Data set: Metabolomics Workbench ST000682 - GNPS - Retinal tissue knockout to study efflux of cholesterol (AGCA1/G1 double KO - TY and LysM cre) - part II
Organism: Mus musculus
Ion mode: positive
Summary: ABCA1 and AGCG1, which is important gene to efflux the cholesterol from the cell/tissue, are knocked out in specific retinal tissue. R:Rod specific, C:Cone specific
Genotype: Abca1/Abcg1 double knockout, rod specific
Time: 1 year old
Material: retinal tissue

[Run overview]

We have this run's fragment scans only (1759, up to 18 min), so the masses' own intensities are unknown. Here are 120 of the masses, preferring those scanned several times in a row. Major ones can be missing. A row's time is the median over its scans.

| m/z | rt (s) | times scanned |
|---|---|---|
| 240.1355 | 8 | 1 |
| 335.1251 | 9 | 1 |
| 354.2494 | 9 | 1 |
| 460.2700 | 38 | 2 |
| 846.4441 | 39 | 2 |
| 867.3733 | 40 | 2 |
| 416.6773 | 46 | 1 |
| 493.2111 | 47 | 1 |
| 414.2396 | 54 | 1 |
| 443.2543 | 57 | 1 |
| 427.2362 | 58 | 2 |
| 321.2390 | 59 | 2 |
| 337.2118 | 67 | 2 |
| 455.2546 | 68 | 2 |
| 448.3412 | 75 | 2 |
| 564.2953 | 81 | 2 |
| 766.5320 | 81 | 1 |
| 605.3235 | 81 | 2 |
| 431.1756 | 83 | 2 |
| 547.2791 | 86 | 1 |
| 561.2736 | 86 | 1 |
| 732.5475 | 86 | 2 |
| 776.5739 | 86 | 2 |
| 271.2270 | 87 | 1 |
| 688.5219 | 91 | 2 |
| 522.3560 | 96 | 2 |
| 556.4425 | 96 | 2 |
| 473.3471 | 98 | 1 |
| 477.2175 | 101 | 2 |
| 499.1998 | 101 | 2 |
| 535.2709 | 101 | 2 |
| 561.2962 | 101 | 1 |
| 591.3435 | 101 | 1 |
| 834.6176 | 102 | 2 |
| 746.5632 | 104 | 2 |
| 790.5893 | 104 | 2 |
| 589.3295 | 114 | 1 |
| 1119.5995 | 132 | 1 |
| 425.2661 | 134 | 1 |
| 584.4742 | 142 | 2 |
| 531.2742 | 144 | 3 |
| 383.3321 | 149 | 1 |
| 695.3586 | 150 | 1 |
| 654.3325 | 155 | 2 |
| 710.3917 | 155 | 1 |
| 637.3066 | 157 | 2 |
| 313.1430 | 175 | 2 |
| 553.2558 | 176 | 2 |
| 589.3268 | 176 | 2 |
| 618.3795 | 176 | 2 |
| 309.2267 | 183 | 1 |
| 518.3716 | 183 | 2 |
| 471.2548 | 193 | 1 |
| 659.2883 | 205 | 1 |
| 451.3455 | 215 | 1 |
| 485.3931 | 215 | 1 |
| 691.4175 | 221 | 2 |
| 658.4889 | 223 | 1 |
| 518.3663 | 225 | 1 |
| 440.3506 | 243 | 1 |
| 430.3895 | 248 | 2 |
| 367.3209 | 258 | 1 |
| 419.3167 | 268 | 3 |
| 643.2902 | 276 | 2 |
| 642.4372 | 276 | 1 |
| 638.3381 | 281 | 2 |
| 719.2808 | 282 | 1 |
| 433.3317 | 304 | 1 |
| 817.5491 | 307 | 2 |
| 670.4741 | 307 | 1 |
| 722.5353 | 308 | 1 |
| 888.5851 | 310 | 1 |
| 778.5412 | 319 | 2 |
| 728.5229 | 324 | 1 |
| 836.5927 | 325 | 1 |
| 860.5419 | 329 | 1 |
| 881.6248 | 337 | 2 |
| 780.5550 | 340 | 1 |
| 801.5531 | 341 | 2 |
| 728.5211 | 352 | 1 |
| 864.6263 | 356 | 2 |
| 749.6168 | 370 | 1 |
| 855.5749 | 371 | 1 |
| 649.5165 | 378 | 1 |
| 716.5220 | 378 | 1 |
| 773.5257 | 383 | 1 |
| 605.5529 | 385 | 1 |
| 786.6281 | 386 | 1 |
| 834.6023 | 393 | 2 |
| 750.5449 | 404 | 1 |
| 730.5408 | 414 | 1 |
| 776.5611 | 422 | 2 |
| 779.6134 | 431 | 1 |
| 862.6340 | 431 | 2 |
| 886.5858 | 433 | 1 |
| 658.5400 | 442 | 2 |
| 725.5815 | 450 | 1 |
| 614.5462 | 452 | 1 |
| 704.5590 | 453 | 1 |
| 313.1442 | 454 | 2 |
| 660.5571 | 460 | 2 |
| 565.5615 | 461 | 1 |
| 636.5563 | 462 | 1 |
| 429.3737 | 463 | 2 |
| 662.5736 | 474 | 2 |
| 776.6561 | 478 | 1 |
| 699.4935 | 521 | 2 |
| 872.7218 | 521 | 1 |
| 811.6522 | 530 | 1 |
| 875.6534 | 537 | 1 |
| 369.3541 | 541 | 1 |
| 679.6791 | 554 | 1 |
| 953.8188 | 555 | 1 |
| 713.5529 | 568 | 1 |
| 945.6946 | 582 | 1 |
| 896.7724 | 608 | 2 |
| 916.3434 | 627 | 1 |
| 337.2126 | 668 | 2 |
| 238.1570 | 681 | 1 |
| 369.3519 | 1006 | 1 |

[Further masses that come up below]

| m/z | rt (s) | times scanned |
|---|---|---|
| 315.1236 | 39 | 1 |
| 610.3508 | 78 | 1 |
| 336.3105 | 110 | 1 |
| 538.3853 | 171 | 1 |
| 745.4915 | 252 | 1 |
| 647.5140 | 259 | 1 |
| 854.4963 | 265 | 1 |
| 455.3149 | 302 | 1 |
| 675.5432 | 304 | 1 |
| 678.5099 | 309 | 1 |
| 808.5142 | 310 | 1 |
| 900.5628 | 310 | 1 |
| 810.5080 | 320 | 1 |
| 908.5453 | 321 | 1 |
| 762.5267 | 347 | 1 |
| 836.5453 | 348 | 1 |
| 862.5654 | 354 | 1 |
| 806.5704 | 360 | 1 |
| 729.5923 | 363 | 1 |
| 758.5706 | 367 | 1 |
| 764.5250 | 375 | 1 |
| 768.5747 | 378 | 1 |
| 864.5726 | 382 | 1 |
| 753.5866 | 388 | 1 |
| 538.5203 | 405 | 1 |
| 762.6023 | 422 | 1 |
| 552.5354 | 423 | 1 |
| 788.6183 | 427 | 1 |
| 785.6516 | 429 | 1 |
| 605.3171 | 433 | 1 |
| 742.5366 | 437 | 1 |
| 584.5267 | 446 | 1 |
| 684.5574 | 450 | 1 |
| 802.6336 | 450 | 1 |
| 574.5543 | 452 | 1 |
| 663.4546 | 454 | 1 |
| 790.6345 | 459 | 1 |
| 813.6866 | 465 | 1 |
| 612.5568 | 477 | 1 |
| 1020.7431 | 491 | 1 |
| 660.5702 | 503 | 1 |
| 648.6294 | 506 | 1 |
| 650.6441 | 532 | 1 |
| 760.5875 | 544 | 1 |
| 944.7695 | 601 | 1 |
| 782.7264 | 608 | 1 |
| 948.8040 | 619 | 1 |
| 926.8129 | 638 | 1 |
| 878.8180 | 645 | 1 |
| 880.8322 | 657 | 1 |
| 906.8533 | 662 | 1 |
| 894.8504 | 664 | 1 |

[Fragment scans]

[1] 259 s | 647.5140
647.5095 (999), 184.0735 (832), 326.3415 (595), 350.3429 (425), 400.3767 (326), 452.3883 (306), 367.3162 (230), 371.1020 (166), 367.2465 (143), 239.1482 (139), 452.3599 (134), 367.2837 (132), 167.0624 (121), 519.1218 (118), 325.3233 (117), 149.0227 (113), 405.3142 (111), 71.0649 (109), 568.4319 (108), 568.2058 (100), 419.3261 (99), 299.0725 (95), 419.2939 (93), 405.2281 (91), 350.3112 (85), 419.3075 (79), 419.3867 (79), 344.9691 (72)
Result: [M+H]+ of SM 30:1;O2, C35H71N2O6P (rule-based lipid annotation).
Assigned peaks: 149.0227: C8H5O3+; 184.0735: C5H15NO4P+; 325.3233: C20H41N2O+; 326.3415: C21H44NO+; 350.3429: C23H44NO+; 405.3142: C22H46O4P+; 419.2939: C22H44O5P+; 452.3883: C24H55NO4P+ (loss of C11H17NO2); 647.5095: precursor

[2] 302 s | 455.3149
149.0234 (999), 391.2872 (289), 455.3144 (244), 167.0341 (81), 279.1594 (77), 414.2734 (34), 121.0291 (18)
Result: Tentatively CCCCCCCCCCOC(=O)c1ccccc1C(=O)OCCC(C)CC(C)(C)C or a related isomer (C27H44O4, [M+Na]+). Another ion of the same compound would help confirm this. Confidence 0.51.
Assigned peaks: 149.0234: C8H5O3+; 167.0341: C8H7O4+; 279.1594: C16H23O4+ (loss of C11H21Na); 391.2872: C24H39O4+ (loss of C3H5Na); 455.3144: precursor

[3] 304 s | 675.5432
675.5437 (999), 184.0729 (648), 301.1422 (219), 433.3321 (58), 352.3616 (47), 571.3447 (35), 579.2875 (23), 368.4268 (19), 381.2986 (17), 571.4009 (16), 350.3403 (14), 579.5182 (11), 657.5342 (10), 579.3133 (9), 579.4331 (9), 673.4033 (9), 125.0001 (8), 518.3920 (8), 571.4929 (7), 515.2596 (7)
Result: Lipid: SM 32:1;O2 (C37H75N2O6P, [M+H]+).
Assigned peaks: 184.0729: C5H15NO4P+; 675.5437: precursor

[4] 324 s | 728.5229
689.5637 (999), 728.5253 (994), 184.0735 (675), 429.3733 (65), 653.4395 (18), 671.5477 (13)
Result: [M+H]+ of PC 32:3, C40H74NO8P (rule-based lipid annotation). Only the total of carbons and double bonds is known.
Assigned peaks: 184.0735: C5H15NO4P+; 429.3733: C29H49O2+; 728.5253: precursor

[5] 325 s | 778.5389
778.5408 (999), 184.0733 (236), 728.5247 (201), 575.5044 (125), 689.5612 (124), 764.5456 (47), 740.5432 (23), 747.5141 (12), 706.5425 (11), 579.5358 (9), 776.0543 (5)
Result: Fragments are those of a phosphatidylcholine. Mass fits PC 36:6, C44H76NO8P, as [M+H]+.
Assigned peaks: 184.0733: C5H15NO4P+; 575.5044: C37H67O4+; 728.5247: C40H75NO8P+ (loss of C4H2); 778.5408: precursor

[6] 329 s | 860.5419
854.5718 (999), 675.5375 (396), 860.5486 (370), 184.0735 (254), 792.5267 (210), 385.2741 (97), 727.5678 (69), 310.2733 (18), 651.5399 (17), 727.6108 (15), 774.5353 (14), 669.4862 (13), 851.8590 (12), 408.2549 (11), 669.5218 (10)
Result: Lipid: PS 42:8 (C48H78NO10P, [M+H]+).
Assigned peaks: 675.5375: C45H71O4+ (loss of C3H8NO6P); 860.5486: precursor

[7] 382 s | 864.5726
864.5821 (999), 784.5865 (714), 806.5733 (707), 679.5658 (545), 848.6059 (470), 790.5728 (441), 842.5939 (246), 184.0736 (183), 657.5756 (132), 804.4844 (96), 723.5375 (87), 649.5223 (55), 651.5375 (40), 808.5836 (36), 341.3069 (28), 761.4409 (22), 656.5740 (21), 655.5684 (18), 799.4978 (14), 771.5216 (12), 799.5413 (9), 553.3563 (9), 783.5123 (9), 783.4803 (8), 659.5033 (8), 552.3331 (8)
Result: Lipid: PS 42:6 (C48H82NO10P, [M+H]+).
Assigned peaks: 649.5223: C43H69O4+; 651.5375: C43H71O4+; 806.5733: C46H81NO8P+ (loss of C2H2O2); 808.5836: C46H83NO8P+ (loss of C2O2); 864.5821: precursor

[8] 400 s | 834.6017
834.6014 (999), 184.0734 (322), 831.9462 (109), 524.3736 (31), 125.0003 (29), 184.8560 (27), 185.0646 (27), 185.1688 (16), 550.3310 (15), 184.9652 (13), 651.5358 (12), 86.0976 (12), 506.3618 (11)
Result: phosphatidylcholine; PC 40:6; C48H84NO8P; [M+H]+.
Assigned peaks: 125.0003: C2H6O4P+; 184.0734: C5H15NO4P+; 550.3310: C30H49NO6P+; 834.6014: precursor

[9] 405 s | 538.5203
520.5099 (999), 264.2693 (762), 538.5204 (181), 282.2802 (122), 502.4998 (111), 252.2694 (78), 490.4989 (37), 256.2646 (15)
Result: Fragments are those of a ceramide. Mass fits Cer 18:1;O2/16:0, C34H67NO3, as [M+H]+.
Assigned peaks: 252.2694: C17H34N+; 264.2693: C18H34N+; 282.2802: C18H36NO+; 502.4998: C34H64NO+ (loss of 2 H2O); 520.5099: C34H66NO2+ (loss of H2O); 538.5204: precursor

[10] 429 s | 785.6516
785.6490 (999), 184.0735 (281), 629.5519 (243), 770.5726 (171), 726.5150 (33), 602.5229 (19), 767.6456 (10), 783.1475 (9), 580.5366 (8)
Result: SM 40:2;O2, C45H89N2O6P, [M+H]+; sphingomyelin by its class-specific fragments.
Assigned peaks: 184.0735: C5H15NO4P+; 785.6490: precursor

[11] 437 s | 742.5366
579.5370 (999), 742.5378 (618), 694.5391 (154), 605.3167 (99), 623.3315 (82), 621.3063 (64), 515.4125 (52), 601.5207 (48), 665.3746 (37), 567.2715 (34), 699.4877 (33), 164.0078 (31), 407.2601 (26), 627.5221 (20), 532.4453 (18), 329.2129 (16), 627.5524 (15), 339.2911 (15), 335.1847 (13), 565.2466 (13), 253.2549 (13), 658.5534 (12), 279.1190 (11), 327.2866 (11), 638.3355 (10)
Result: Probably PE 34:0, C39H78NO8P, as [M+Na]+. Confidence 0.90.
Assigned peaks: 579.5370: C37H71O4+ (loss of C2H7NNaO4P); 694.5391: C37H77NO8P+ (loss of C2HNa); 742.5378: precursor

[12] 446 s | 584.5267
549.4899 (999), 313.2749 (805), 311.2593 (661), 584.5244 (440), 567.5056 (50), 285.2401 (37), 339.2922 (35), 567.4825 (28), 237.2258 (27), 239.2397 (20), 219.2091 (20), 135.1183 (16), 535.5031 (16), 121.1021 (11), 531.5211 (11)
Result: diacylglycerol; DG 16:0_16:1; C35H66O5; [M+NH4]+.
Assigned peaks: 311.2593: C19H35O3+; 313.2749: C19H37O3+; 549.4899: C35H65O4+ (loss of H2O + NH3); 584.5244: precursor

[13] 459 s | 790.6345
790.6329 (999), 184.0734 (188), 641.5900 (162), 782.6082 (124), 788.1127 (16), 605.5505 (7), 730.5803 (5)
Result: Fragments are those of a phosphatidylcholine. Mass fits PC 36:0, C44H88NO8P, as [M+H]+. Only the total of carbons and double bonds is known.
Assigned peaks: 184.0734: C5H15NO4P+; 641.5900: C43H77O3+; 790.6329: precursor

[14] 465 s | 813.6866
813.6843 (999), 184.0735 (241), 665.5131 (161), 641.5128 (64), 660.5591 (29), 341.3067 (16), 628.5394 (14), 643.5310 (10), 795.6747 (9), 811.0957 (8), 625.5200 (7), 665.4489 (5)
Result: Fragments are those of a sphingomyelin. Mass fits SM 42:2;O2, C47H93N2O6P, as [M+H]+.
Assigned peaks: 184.0735: C5H15NO4P+; 341.3067: C21H41O3+; 813.6843: precursor

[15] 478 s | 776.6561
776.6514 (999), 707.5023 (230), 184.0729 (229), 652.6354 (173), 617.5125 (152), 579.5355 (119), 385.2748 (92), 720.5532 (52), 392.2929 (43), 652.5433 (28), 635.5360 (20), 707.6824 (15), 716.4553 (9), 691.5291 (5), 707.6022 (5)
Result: ether phosphatidylcholine; PC O-36:0; C44H90NO7P; [M+H]+.
Assigned peaks: 184.0729: C5H15NO4P+; 385.2748: C25H37O3+; 392.2929: C20H43NO4P+; 579.5355: C37H71O4+; 635.5360: C36H76O6P+ (loss of C8H15NO); 776.6514: precursor

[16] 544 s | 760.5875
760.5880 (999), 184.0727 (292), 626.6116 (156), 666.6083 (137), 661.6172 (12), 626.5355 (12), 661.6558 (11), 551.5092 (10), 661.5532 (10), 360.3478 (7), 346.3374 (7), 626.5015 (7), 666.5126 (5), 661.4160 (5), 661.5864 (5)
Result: Lipid: PC 34:1 (C42H82NO8P, [M+H]+).
Assigned peaks: 626.6116: C39H80NO4+ (loss of C3H3O4P); 760.5880: precursor

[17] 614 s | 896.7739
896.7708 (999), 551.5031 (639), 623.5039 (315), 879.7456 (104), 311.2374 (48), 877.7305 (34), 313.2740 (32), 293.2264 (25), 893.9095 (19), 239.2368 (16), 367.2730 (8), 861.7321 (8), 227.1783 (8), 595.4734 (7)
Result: triacylglycerol; TG 54:6; C57H98O6; [M+NH4]+.
Assigned peaks: 311.2374: C22H31O+; 313.2740: C19H37O3+; 551.5031: C35H67O4+; 623.5039: C41H67O4+; 879.7456: C57H99O6+ (loss of NH3); 896.7708: precursor

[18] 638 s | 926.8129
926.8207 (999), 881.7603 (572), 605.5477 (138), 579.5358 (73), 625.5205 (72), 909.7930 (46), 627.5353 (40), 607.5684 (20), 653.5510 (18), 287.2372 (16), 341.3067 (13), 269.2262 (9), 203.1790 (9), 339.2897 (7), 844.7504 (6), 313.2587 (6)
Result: Level 3: TG 56:5 | C59H104O6 | [M+NH4]+.
Assigned peaks: 579.5358: C37H71O4+; 625.5205: C41H69O4+; 627.5353: C41H71O4+; 881.7603: C57H101O6+ (loss of C2H7N); 909.7930: C59H105O6+ (loss of NH3); 926.8207: precursor

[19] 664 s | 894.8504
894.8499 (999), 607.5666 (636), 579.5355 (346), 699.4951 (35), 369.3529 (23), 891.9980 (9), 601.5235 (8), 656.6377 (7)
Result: triacylglycerol; TG 53:0; C56H108O6; [M+NH4]+.
Assigned peaks: 579.5355: C37H71O4+; 607.5666: C39H75O4+; 894.8499: precursor

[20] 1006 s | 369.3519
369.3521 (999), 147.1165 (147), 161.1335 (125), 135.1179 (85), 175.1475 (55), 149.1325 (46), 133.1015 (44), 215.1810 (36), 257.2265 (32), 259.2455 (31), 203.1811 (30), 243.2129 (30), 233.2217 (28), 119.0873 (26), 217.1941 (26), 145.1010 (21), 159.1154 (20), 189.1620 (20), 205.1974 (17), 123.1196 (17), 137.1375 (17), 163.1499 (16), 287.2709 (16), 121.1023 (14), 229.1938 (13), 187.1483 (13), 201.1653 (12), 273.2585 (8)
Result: Tentatively Cholesterol, CC(C)CCCC(C)C1CCC2C3CC=C4CC(O)CCC4(C)C3CCC12C or a related isomer (C27H46O, [M+H-H2O]+). Confidence 0.59.
Assigned peaks: 121.1023: C9H13+; 133.1015: C10H13+; 135.1179: C10H15+; 145.1010: C11H13+; 147.1165: C11H15+; 149.1325: C11H17+; 161.1335: C12H17+; 187.1483: C14H19+ (loss of C13H26); 215.1810: C16H23+ (loss of C11H22); 257.2265: C19H29+ (loss of C8H16); 273.2585: C20H33+ (loss of C7H12); 369.3521: precursor
Possible structures for C27H46O [M+H-H2O]+ (probability): Cholesterol, CC(C)CCCC(C)C1CCC2C3CC=C4CC(O)CCC4(C)C3CCC12C (30%); something else (70%)

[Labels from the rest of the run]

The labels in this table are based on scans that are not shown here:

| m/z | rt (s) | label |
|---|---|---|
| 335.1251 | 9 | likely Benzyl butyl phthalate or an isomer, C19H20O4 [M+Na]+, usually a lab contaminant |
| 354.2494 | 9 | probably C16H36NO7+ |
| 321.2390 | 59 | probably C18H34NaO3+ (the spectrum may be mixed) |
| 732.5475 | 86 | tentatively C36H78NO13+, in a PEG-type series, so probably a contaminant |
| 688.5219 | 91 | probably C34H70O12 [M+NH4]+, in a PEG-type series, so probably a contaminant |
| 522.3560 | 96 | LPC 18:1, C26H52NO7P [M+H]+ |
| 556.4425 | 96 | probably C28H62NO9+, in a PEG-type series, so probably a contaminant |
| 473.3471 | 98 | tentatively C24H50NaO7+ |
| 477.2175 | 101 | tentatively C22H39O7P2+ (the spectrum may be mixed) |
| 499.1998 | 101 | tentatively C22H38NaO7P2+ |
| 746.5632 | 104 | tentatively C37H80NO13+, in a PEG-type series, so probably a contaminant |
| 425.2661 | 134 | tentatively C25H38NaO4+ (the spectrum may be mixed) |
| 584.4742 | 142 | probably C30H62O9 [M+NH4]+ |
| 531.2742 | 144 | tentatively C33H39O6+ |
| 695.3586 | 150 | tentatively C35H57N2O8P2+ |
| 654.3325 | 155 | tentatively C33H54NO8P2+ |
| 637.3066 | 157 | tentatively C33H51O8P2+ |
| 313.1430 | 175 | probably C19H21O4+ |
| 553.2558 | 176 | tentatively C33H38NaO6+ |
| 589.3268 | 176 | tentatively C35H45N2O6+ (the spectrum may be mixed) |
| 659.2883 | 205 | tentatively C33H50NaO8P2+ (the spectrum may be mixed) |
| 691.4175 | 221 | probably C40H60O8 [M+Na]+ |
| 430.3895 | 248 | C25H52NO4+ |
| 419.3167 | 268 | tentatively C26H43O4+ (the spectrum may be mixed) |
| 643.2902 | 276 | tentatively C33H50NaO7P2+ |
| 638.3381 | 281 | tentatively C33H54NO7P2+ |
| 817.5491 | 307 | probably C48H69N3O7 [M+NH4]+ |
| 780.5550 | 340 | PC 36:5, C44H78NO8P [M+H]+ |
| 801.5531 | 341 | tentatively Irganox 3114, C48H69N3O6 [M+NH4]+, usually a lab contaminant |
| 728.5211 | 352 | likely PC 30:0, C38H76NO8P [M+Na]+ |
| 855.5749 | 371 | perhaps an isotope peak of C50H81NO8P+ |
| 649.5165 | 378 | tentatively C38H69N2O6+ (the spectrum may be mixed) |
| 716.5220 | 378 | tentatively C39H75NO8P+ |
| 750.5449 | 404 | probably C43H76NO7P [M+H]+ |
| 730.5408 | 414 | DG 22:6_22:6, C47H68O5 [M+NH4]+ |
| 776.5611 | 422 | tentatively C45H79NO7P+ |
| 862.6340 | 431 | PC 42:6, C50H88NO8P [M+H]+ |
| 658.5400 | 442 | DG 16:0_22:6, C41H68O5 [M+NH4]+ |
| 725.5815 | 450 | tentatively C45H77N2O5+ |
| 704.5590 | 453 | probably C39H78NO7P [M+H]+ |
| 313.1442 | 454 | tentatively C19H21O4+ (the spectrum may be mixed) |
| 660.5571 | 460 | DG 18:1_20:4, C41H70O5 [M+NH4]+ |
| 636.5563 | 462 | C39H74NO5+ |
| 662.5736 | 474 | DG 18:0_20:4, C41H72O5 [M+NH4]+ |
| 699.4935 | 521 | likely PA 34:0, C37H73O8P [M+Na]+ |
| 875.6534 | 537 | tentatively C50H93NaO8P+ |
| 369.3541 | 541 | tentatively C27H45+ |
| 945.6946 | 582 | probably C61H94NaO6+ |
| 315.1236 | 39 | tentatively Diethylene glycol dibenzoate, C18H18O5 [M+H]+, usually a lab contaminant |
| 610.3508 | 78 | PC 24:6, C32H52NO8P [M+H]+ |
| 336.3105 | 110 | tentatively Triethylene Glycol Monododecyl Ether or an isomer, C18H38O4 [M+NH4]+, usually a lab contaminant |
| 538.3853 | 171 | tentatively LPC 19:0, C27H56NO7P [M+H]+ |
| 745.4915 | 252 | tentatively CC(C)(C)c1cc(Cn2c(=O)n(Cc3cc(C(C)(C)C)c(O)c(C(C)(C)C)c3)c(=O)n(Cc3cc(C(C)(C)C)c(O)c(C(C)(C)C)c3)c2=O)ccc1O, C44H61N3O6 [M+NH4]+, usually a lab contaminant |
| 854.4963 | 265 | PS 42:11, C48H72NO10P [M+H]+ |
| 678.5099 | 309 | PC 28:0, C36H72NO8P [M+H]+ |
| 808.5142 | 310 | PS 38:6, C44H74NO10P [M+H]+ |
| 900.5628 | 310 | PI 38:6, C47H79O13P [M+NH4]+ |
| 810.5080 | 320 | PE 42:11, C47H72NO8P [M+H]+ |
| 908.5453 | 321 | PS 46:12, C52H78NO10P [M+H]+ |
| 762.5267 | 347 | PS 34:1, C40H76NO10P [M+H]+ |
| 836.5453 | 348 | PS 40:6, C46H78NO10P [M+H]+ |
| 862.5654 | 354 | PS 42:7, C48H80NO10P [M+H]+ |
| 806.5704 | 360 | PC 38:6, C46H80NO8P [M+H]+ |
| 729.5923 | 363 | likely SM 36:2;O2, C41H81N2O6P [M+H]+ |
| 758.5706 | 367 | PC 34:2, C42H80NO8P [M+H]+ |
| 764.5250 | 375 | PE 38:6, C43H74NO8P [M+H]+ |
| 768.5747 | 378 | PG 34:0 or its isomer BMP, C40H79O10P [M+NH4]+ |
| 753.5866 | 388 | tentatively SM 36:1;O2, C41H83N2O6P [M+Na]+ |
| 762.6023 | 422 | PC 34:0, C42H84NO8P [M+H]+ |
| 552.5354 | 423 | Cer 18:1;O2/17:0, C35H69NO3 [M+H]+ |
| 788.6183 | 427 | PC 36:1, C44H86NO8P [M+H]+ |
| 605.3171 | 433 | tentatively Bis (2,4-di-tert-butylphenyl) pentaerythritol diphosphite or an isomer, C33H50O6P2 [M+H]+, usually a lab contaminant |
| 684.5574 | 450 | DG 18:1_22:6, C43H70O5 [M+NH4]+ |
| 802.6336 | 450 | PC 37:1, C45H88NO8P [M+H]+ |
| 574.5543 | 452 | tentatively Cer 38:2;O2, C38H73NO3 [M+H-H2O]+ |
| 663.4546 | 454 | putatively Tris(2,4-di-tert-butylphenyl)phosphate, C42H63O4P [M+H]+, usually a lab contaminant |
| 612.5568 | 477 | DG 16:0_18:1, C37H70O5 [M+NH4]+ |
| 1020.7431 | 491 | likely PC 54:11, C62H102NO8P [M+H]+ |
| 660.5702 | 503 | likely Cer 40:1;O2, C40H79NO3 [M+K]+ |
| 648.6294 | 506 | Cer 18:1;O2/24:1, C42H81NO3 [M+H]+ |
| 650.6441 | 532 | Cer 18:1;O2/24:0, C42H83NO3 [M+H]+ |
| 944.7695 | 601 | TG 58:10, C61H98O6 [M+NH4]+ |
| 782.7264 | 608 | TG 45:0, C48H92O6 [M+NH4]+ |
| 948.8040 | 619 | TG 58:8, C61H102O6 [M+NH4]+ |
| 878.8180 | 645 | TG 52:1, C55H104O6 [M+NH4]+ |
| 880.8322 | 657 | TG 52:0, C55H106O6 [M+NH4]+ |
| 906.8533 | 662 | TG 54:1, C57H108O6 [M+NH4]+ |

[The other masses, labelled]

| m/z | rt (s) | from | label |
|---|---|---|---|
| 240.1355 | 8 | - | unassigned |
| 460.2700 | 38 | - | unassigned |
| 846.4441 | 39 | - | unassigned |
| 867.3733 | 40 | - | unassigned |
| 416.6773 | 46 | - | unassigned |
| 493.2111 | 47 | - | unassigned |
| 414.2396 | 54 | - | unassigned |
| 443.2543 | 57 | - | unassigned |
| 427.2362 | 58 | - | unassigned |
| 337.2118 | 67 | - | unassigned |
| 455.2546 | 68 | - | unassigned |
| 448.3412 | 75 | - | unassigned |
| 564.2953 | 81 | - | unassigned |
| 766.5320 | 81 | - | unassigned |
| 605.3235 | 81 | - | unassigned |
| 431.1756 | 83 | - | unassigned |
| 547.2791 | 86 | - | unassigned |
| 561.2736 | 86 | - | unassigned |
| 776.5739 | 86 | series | likely a PEG-type polymer or detergent, one of a series 44.026 Da apart in neutral mass |
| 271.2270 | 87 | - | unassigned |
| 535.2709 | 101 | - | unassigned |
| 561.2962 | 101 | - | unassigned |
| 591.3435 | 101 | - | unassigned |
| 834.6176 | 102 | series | likely a PEG-type polymer or detergent, one of a series 44.026 Da apart in neutral mass |
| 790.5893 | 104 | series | likely a PEG-type polymer or detergent, one of a series 44.026 Da apart in neutral mass |
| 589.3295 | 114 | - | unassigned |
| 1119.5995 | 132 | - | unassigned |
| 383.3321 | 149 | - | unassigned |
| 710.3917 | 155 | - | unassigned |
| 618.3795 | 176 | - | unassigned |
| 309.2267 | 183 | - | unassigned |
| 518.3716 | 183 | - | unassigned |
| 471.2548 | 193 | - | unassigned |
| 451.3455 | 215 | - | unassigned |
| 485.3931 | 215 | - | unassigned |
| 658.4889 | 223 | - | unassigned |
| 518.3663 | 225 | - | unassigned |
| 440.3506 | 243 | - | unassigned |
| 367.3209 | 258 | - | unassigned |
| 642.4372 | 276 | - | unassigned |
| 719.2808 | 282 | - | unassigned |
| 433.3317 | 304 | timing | probably [M+H]+ of the molecule that gives 455.3149 (C27H44O4), usually a lab contaminant |
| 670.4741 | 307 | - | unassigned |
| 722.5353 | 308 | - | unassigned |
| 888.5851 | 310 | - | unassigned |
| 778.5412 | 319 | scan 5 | PC 36:6, C44H76NO8P [M+H]+ |
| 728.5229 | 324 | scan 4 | PC 32:3, C40H74NO8P [M+H]+ |
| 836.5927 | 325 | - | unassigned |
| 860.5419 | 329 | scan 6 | PS 42:8, C48H78NO10P [M+H]+ |
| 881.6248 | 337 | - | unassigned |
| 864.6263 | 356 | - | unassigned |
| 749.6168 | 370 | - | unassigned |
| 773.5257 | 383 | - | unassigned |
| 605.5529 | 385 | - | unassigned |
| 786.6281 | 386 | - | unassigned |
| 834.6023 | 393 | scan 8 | PC 40:6, C48H84NO8P [M+H]+ |
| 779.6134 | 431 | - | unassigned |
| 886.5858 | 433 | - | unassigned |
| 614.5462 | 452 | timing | probably [M+Na]+ of the molecule that gives 574.5543 (tentatively Cer 38:2;O2) |
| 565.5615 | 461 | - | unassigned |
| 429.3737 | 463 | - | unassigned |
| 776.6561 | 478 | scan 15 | PC O-36:0, C44H90NO7P [M+H]+ |
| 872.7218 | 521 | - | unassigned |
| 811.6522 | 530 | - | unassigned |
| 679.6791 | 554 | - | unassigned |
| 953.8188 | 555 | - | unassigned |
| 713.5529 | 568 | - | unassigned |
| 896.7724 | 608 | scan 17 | TG 54:6, C57H98O6 [M+NH4]+ |
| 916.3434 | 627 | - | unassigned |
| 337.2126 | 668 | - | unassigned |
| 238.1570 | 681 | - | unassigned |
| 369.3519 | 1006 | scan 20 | tentatively Cholesterol or an isomer, C27H46O [M+H-H2O]+ |
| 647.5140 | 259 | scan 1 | SM 30:1;O2, C35H71N2O6P [M+H]+ |
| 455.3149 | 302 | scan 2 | tentatively CCCCCCCCCCOC(=O)c1ccccc1C(=O)OCCC(C)CC(C)(C)C or an isomer, C27H44O4 [M+Na]+, usually a lab contaminant |
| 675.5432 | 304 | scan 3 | SM 32:1;O2, C37H75N2O6P [M+H]+ |
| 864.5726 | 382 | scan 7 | PS 42:6, C48H82NO10P [M+H]+ |
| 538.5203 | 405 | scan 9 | Cer 18:1;O2/16:0, C34H67NO3 [M+H]+ |
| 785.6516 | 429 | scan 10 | SM 40:2;O2, C45H89N2O6P [M+H]+ |
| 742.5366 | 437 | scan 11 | likely PE 34:0, C39H78NO8P [M+Na]+ |
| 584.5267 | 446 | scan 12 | DG 16:0_16:1, C35H66O5 [M+NH4]+ |
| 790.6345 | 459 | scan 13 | PC 36:0, C44H88NO8P [M+H]+ |
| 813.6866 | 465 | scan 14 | SM 42:2;O2, C47H93N2O6P [M+H]+ |
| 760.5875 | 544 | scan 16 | PC 34:1, C42H82NO8P [M+H]+ |
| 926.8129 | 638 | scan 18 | TG 56:5, C59H104O6 [M+NH4]+ |
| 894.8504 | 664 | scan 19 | TG 53:0, C56H108O6 [M+NH4]+ |

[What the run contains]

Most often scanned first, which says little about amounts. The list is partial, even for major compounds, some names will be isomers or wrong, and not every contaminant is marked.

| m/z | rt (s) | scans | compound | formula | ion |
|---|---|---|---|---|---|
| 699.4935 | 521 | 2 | likely PA 34:0 | C37H73O8P | [M+Na]+ |
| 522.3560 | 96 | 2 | LPC 18:1 | C26H52NO7P | [M+H]+ |
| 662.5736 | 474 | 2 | DG 18:0_20:4 | C41H72O5 | [M+NH4]+ |
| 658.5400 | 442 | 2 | DG 16:0_22:6 | C41H68O5 | [M+NH4]+ |
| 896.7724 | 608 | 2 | TG 54:6 | C57H98O6 | [M+NH4]+ |
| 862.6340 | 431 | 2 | PC 42:6 | C50H88NO8P | [M+H]+ |
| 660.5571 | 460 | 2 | DG 18:1_20:4 | C41H70O5 | [M+NH4]+ |
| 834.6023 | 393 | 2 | PC 40:6 | C48H84NO8P | [M+H]+ |
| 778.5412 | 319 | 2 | PC 36:6 | C44H76NO8P | [M+H]+ |
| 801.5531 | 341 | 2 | tentatively Irganox 3114, usually a lab contaminant | C48H69N3O6 | [M+NH4]+ |
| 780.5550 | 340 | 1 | PC 36:5 | C44H78NO8P | [M+H]+ |
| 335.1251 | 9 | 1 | likely Benzyl butyl phthalate or an isomer, usually a lab contaminant | C19H20O4 | [M+Na]+ |
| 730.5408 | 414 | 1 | DG 22:6_22:6 | C47H68O5 | [M+NH4]+ |
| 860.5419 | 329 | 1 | PS 42:8 | C48H78NO10P | [M+H]+ |
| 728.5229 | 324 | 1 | PC 32:3 | C40H74NO8P | [M+H]+ |
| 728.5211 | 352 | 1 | likely PC 30:0 | C38H76NO8P | [M+Na]+ |
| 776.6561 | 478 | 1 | PC O-36:0 | C44H90NO7P | [M+H]+ |
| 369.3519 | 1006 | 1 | tentatively Cholesterol or an isomer | C27H46O | [M+H-H2O]+ |
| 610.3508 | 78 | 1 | PC 24:6 | C32H52NO8P | [M+H]+ |
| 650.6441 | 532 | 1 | Cer 18:1;O2/24:0 | C42H83NO3 | [M+H]+ |
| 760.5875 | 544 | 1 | PC 34:1 | C42H82NO8P | [M+H]+ |
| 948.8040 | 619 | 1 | TG 58:8 | C61H102O6 | [M+NH4]+ |
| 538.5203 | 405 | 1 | Cer 18:1;O2/16:0 | C34H67NO3 | [M+H]+ |
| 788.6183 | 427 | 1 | PC 36:1 | C44H86NO8P | [M+H]+ |
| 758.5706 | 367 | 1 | PC 34:2 | C42H80NO8P | [M+H]+ |
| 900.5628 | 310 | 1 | PI 38:6 | C47H79O13P | [M+NH4]+ |
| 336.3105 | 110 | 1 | tentatively Triethylene Glycol Monododecyl Ether or an isomer, usually a lab contaminant | C18H38O4 | [M+NH4]+ |
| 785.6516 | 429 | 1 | SM 40:2;O2 | C45H89N2O6P | [M+H]+ |
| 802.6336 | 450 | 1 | PC 37:1 | C45H88NO8P | [M+H]+ |
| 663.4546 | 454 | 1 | putatively Tris(2,4-di-tert-butylphenyl)phosphate, usually a lab contaminant | C42H63O4P | [M+H]+ |
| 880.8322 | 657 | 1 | TG 52:0 | C55H106O6 | [M+NH4]+ |
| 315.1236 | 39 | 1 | tentatively Diethylene glycol dibenzoate, usually a lab contaminant | C18H18O5 | [M+H]+ |
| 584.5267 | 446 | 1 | DG 16:0_16:1 | C35H66O5 | [M+NH4]+ |
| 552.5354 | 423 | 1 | Cer 18:1;O2/17:0 | C35H69NO3 | [M+H]+ |
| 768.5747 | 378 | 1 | PG 34:0 or its isomer BMP | C40H79O10P | [M+NH4]+ |
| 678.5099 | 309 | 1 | PC 28:0 | C36H72NO8P | [M+H]+ |
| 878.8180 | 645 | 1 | TG 52:1 | C55H104O6 | [M+NH4]+ |
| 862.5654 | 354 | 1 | PS 42:7 | C48H80NO10P | [M+H]+ |
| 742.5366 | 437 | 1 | likely PE 34:0 | C39H78NO8P | [M+Na]+ |
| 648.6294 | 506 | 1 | Cer 18:1;O2/24:1 | C42H81NO3 | [M+H]+ |
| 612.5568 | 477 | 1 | DG 16:0_18:1 | C37H70O5 | [M+NH4]+ |
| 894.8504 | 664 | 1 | TG 53:0 | C56H108O6 | [M+NH4]+ |
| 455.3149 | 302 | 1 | tentatively CCCCCCCCCCOC(=O)c1ccccc1C(=O)OCCC(C)CC(C)(C)C or an isomer, usually a lab contaminant | C27H44O4 | [M+Na]+ |
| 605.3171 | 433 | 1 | tentatively Bis (2,4-di-tert-butylphenyl) pentaerythritol diphosphite or an isomer, usually a lab contaminant | C33H50O6P2 | [M+H]+ |
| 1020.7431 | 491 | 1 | likely PC 54:11 | C62H102NO8P | [M+H]+ |
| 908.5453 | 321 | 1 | PS 46:12 | C52H78NO10P | [M+H]+ |
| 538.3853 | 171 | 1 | tentatively LPC 19:0 | C27H56NO7P | [M+H]+ |
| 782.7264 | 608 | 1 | TG 45:0 | C48H92O6 | [M+NH4]+ |
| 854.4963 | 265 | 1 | PS 42:11 | C48H72NO10P | [M+H]+ |
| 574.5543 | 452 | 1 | tentatively Cer 38:2;O2 | C38H73NO3 | [M+H-H2O]+ |
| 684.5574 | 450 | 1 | DG 18:1_22:6 | C43H70O5 | [M+NH4]+ |
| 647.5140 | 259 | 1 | SM 30:1;O2 | C35H71N2O6P | [M+H]+ |
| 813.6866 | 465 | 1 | SM 42:2;O2 | C47H93N2O6P | [M+H]+ |
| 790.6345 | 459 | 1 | PC 36:0 | C44H88NO8P | [M+H]+ |
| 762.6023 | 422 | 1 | PC 34:0 | C42H84NO8P | [M+H]+ |
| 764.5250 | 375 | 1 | PE 38:6 | C43H74NO8P | [M+H]+ |
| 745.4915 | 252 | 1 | tentatively CC(C)(C)c1cc(Cn2c(=O)n(Cc3cc(C(C)(C)C)c(O)c(C(C)(C)C)c3)c(=O)n(Cc3cc(C(C)(C)C)c(O)c(C(C)(C)C)c3)c2=O)ccc1O, usually a lab contaminant | C44H61N3O6 | [M+NH4]+ |
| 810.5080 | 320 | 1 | PE 42:11 | C47H72NO8P | [M+H]+ |
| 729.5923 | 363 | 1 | likely SM 36:2;O2 | C41H81N2O6P | [M+H]+ |
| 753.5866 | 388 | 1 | tentatively SM 36:1;O2 | C41H83N2O6P | [M+Na]+ |
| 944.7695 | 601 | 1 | TG 58:10 | C61H98O6 | [M+NH4]+ |
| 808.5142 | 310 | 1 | PS 38:6 | C44H74NO10P | [M+H]+ |
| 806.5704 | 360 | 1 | PC 38:6 | C46H80NO8P | [M+H]+ |
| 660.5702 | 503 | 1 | likely Cer 40:1;O2 | C40H79NO3 | [M+K]+ |
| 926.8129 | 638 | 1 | TG 56:5 | C59H104O6 | [M+NH4]+ |
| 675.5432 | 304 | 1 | SM 32:1;O2 | C37H75N2O6P | [M+H]+ |
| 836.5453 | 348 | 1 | PS 40:6 | C46H78NO10P | [M+H]+ |
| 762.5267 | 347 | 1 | PS 34:1 | C40H76NO10P | [M+H]+ |
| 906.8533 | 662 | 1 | TG 54:1 | C57H108O6 | [M+NH4]+ |
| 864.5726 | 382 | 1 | PS 42:6 | C48H82NO10P | [M+H]+ |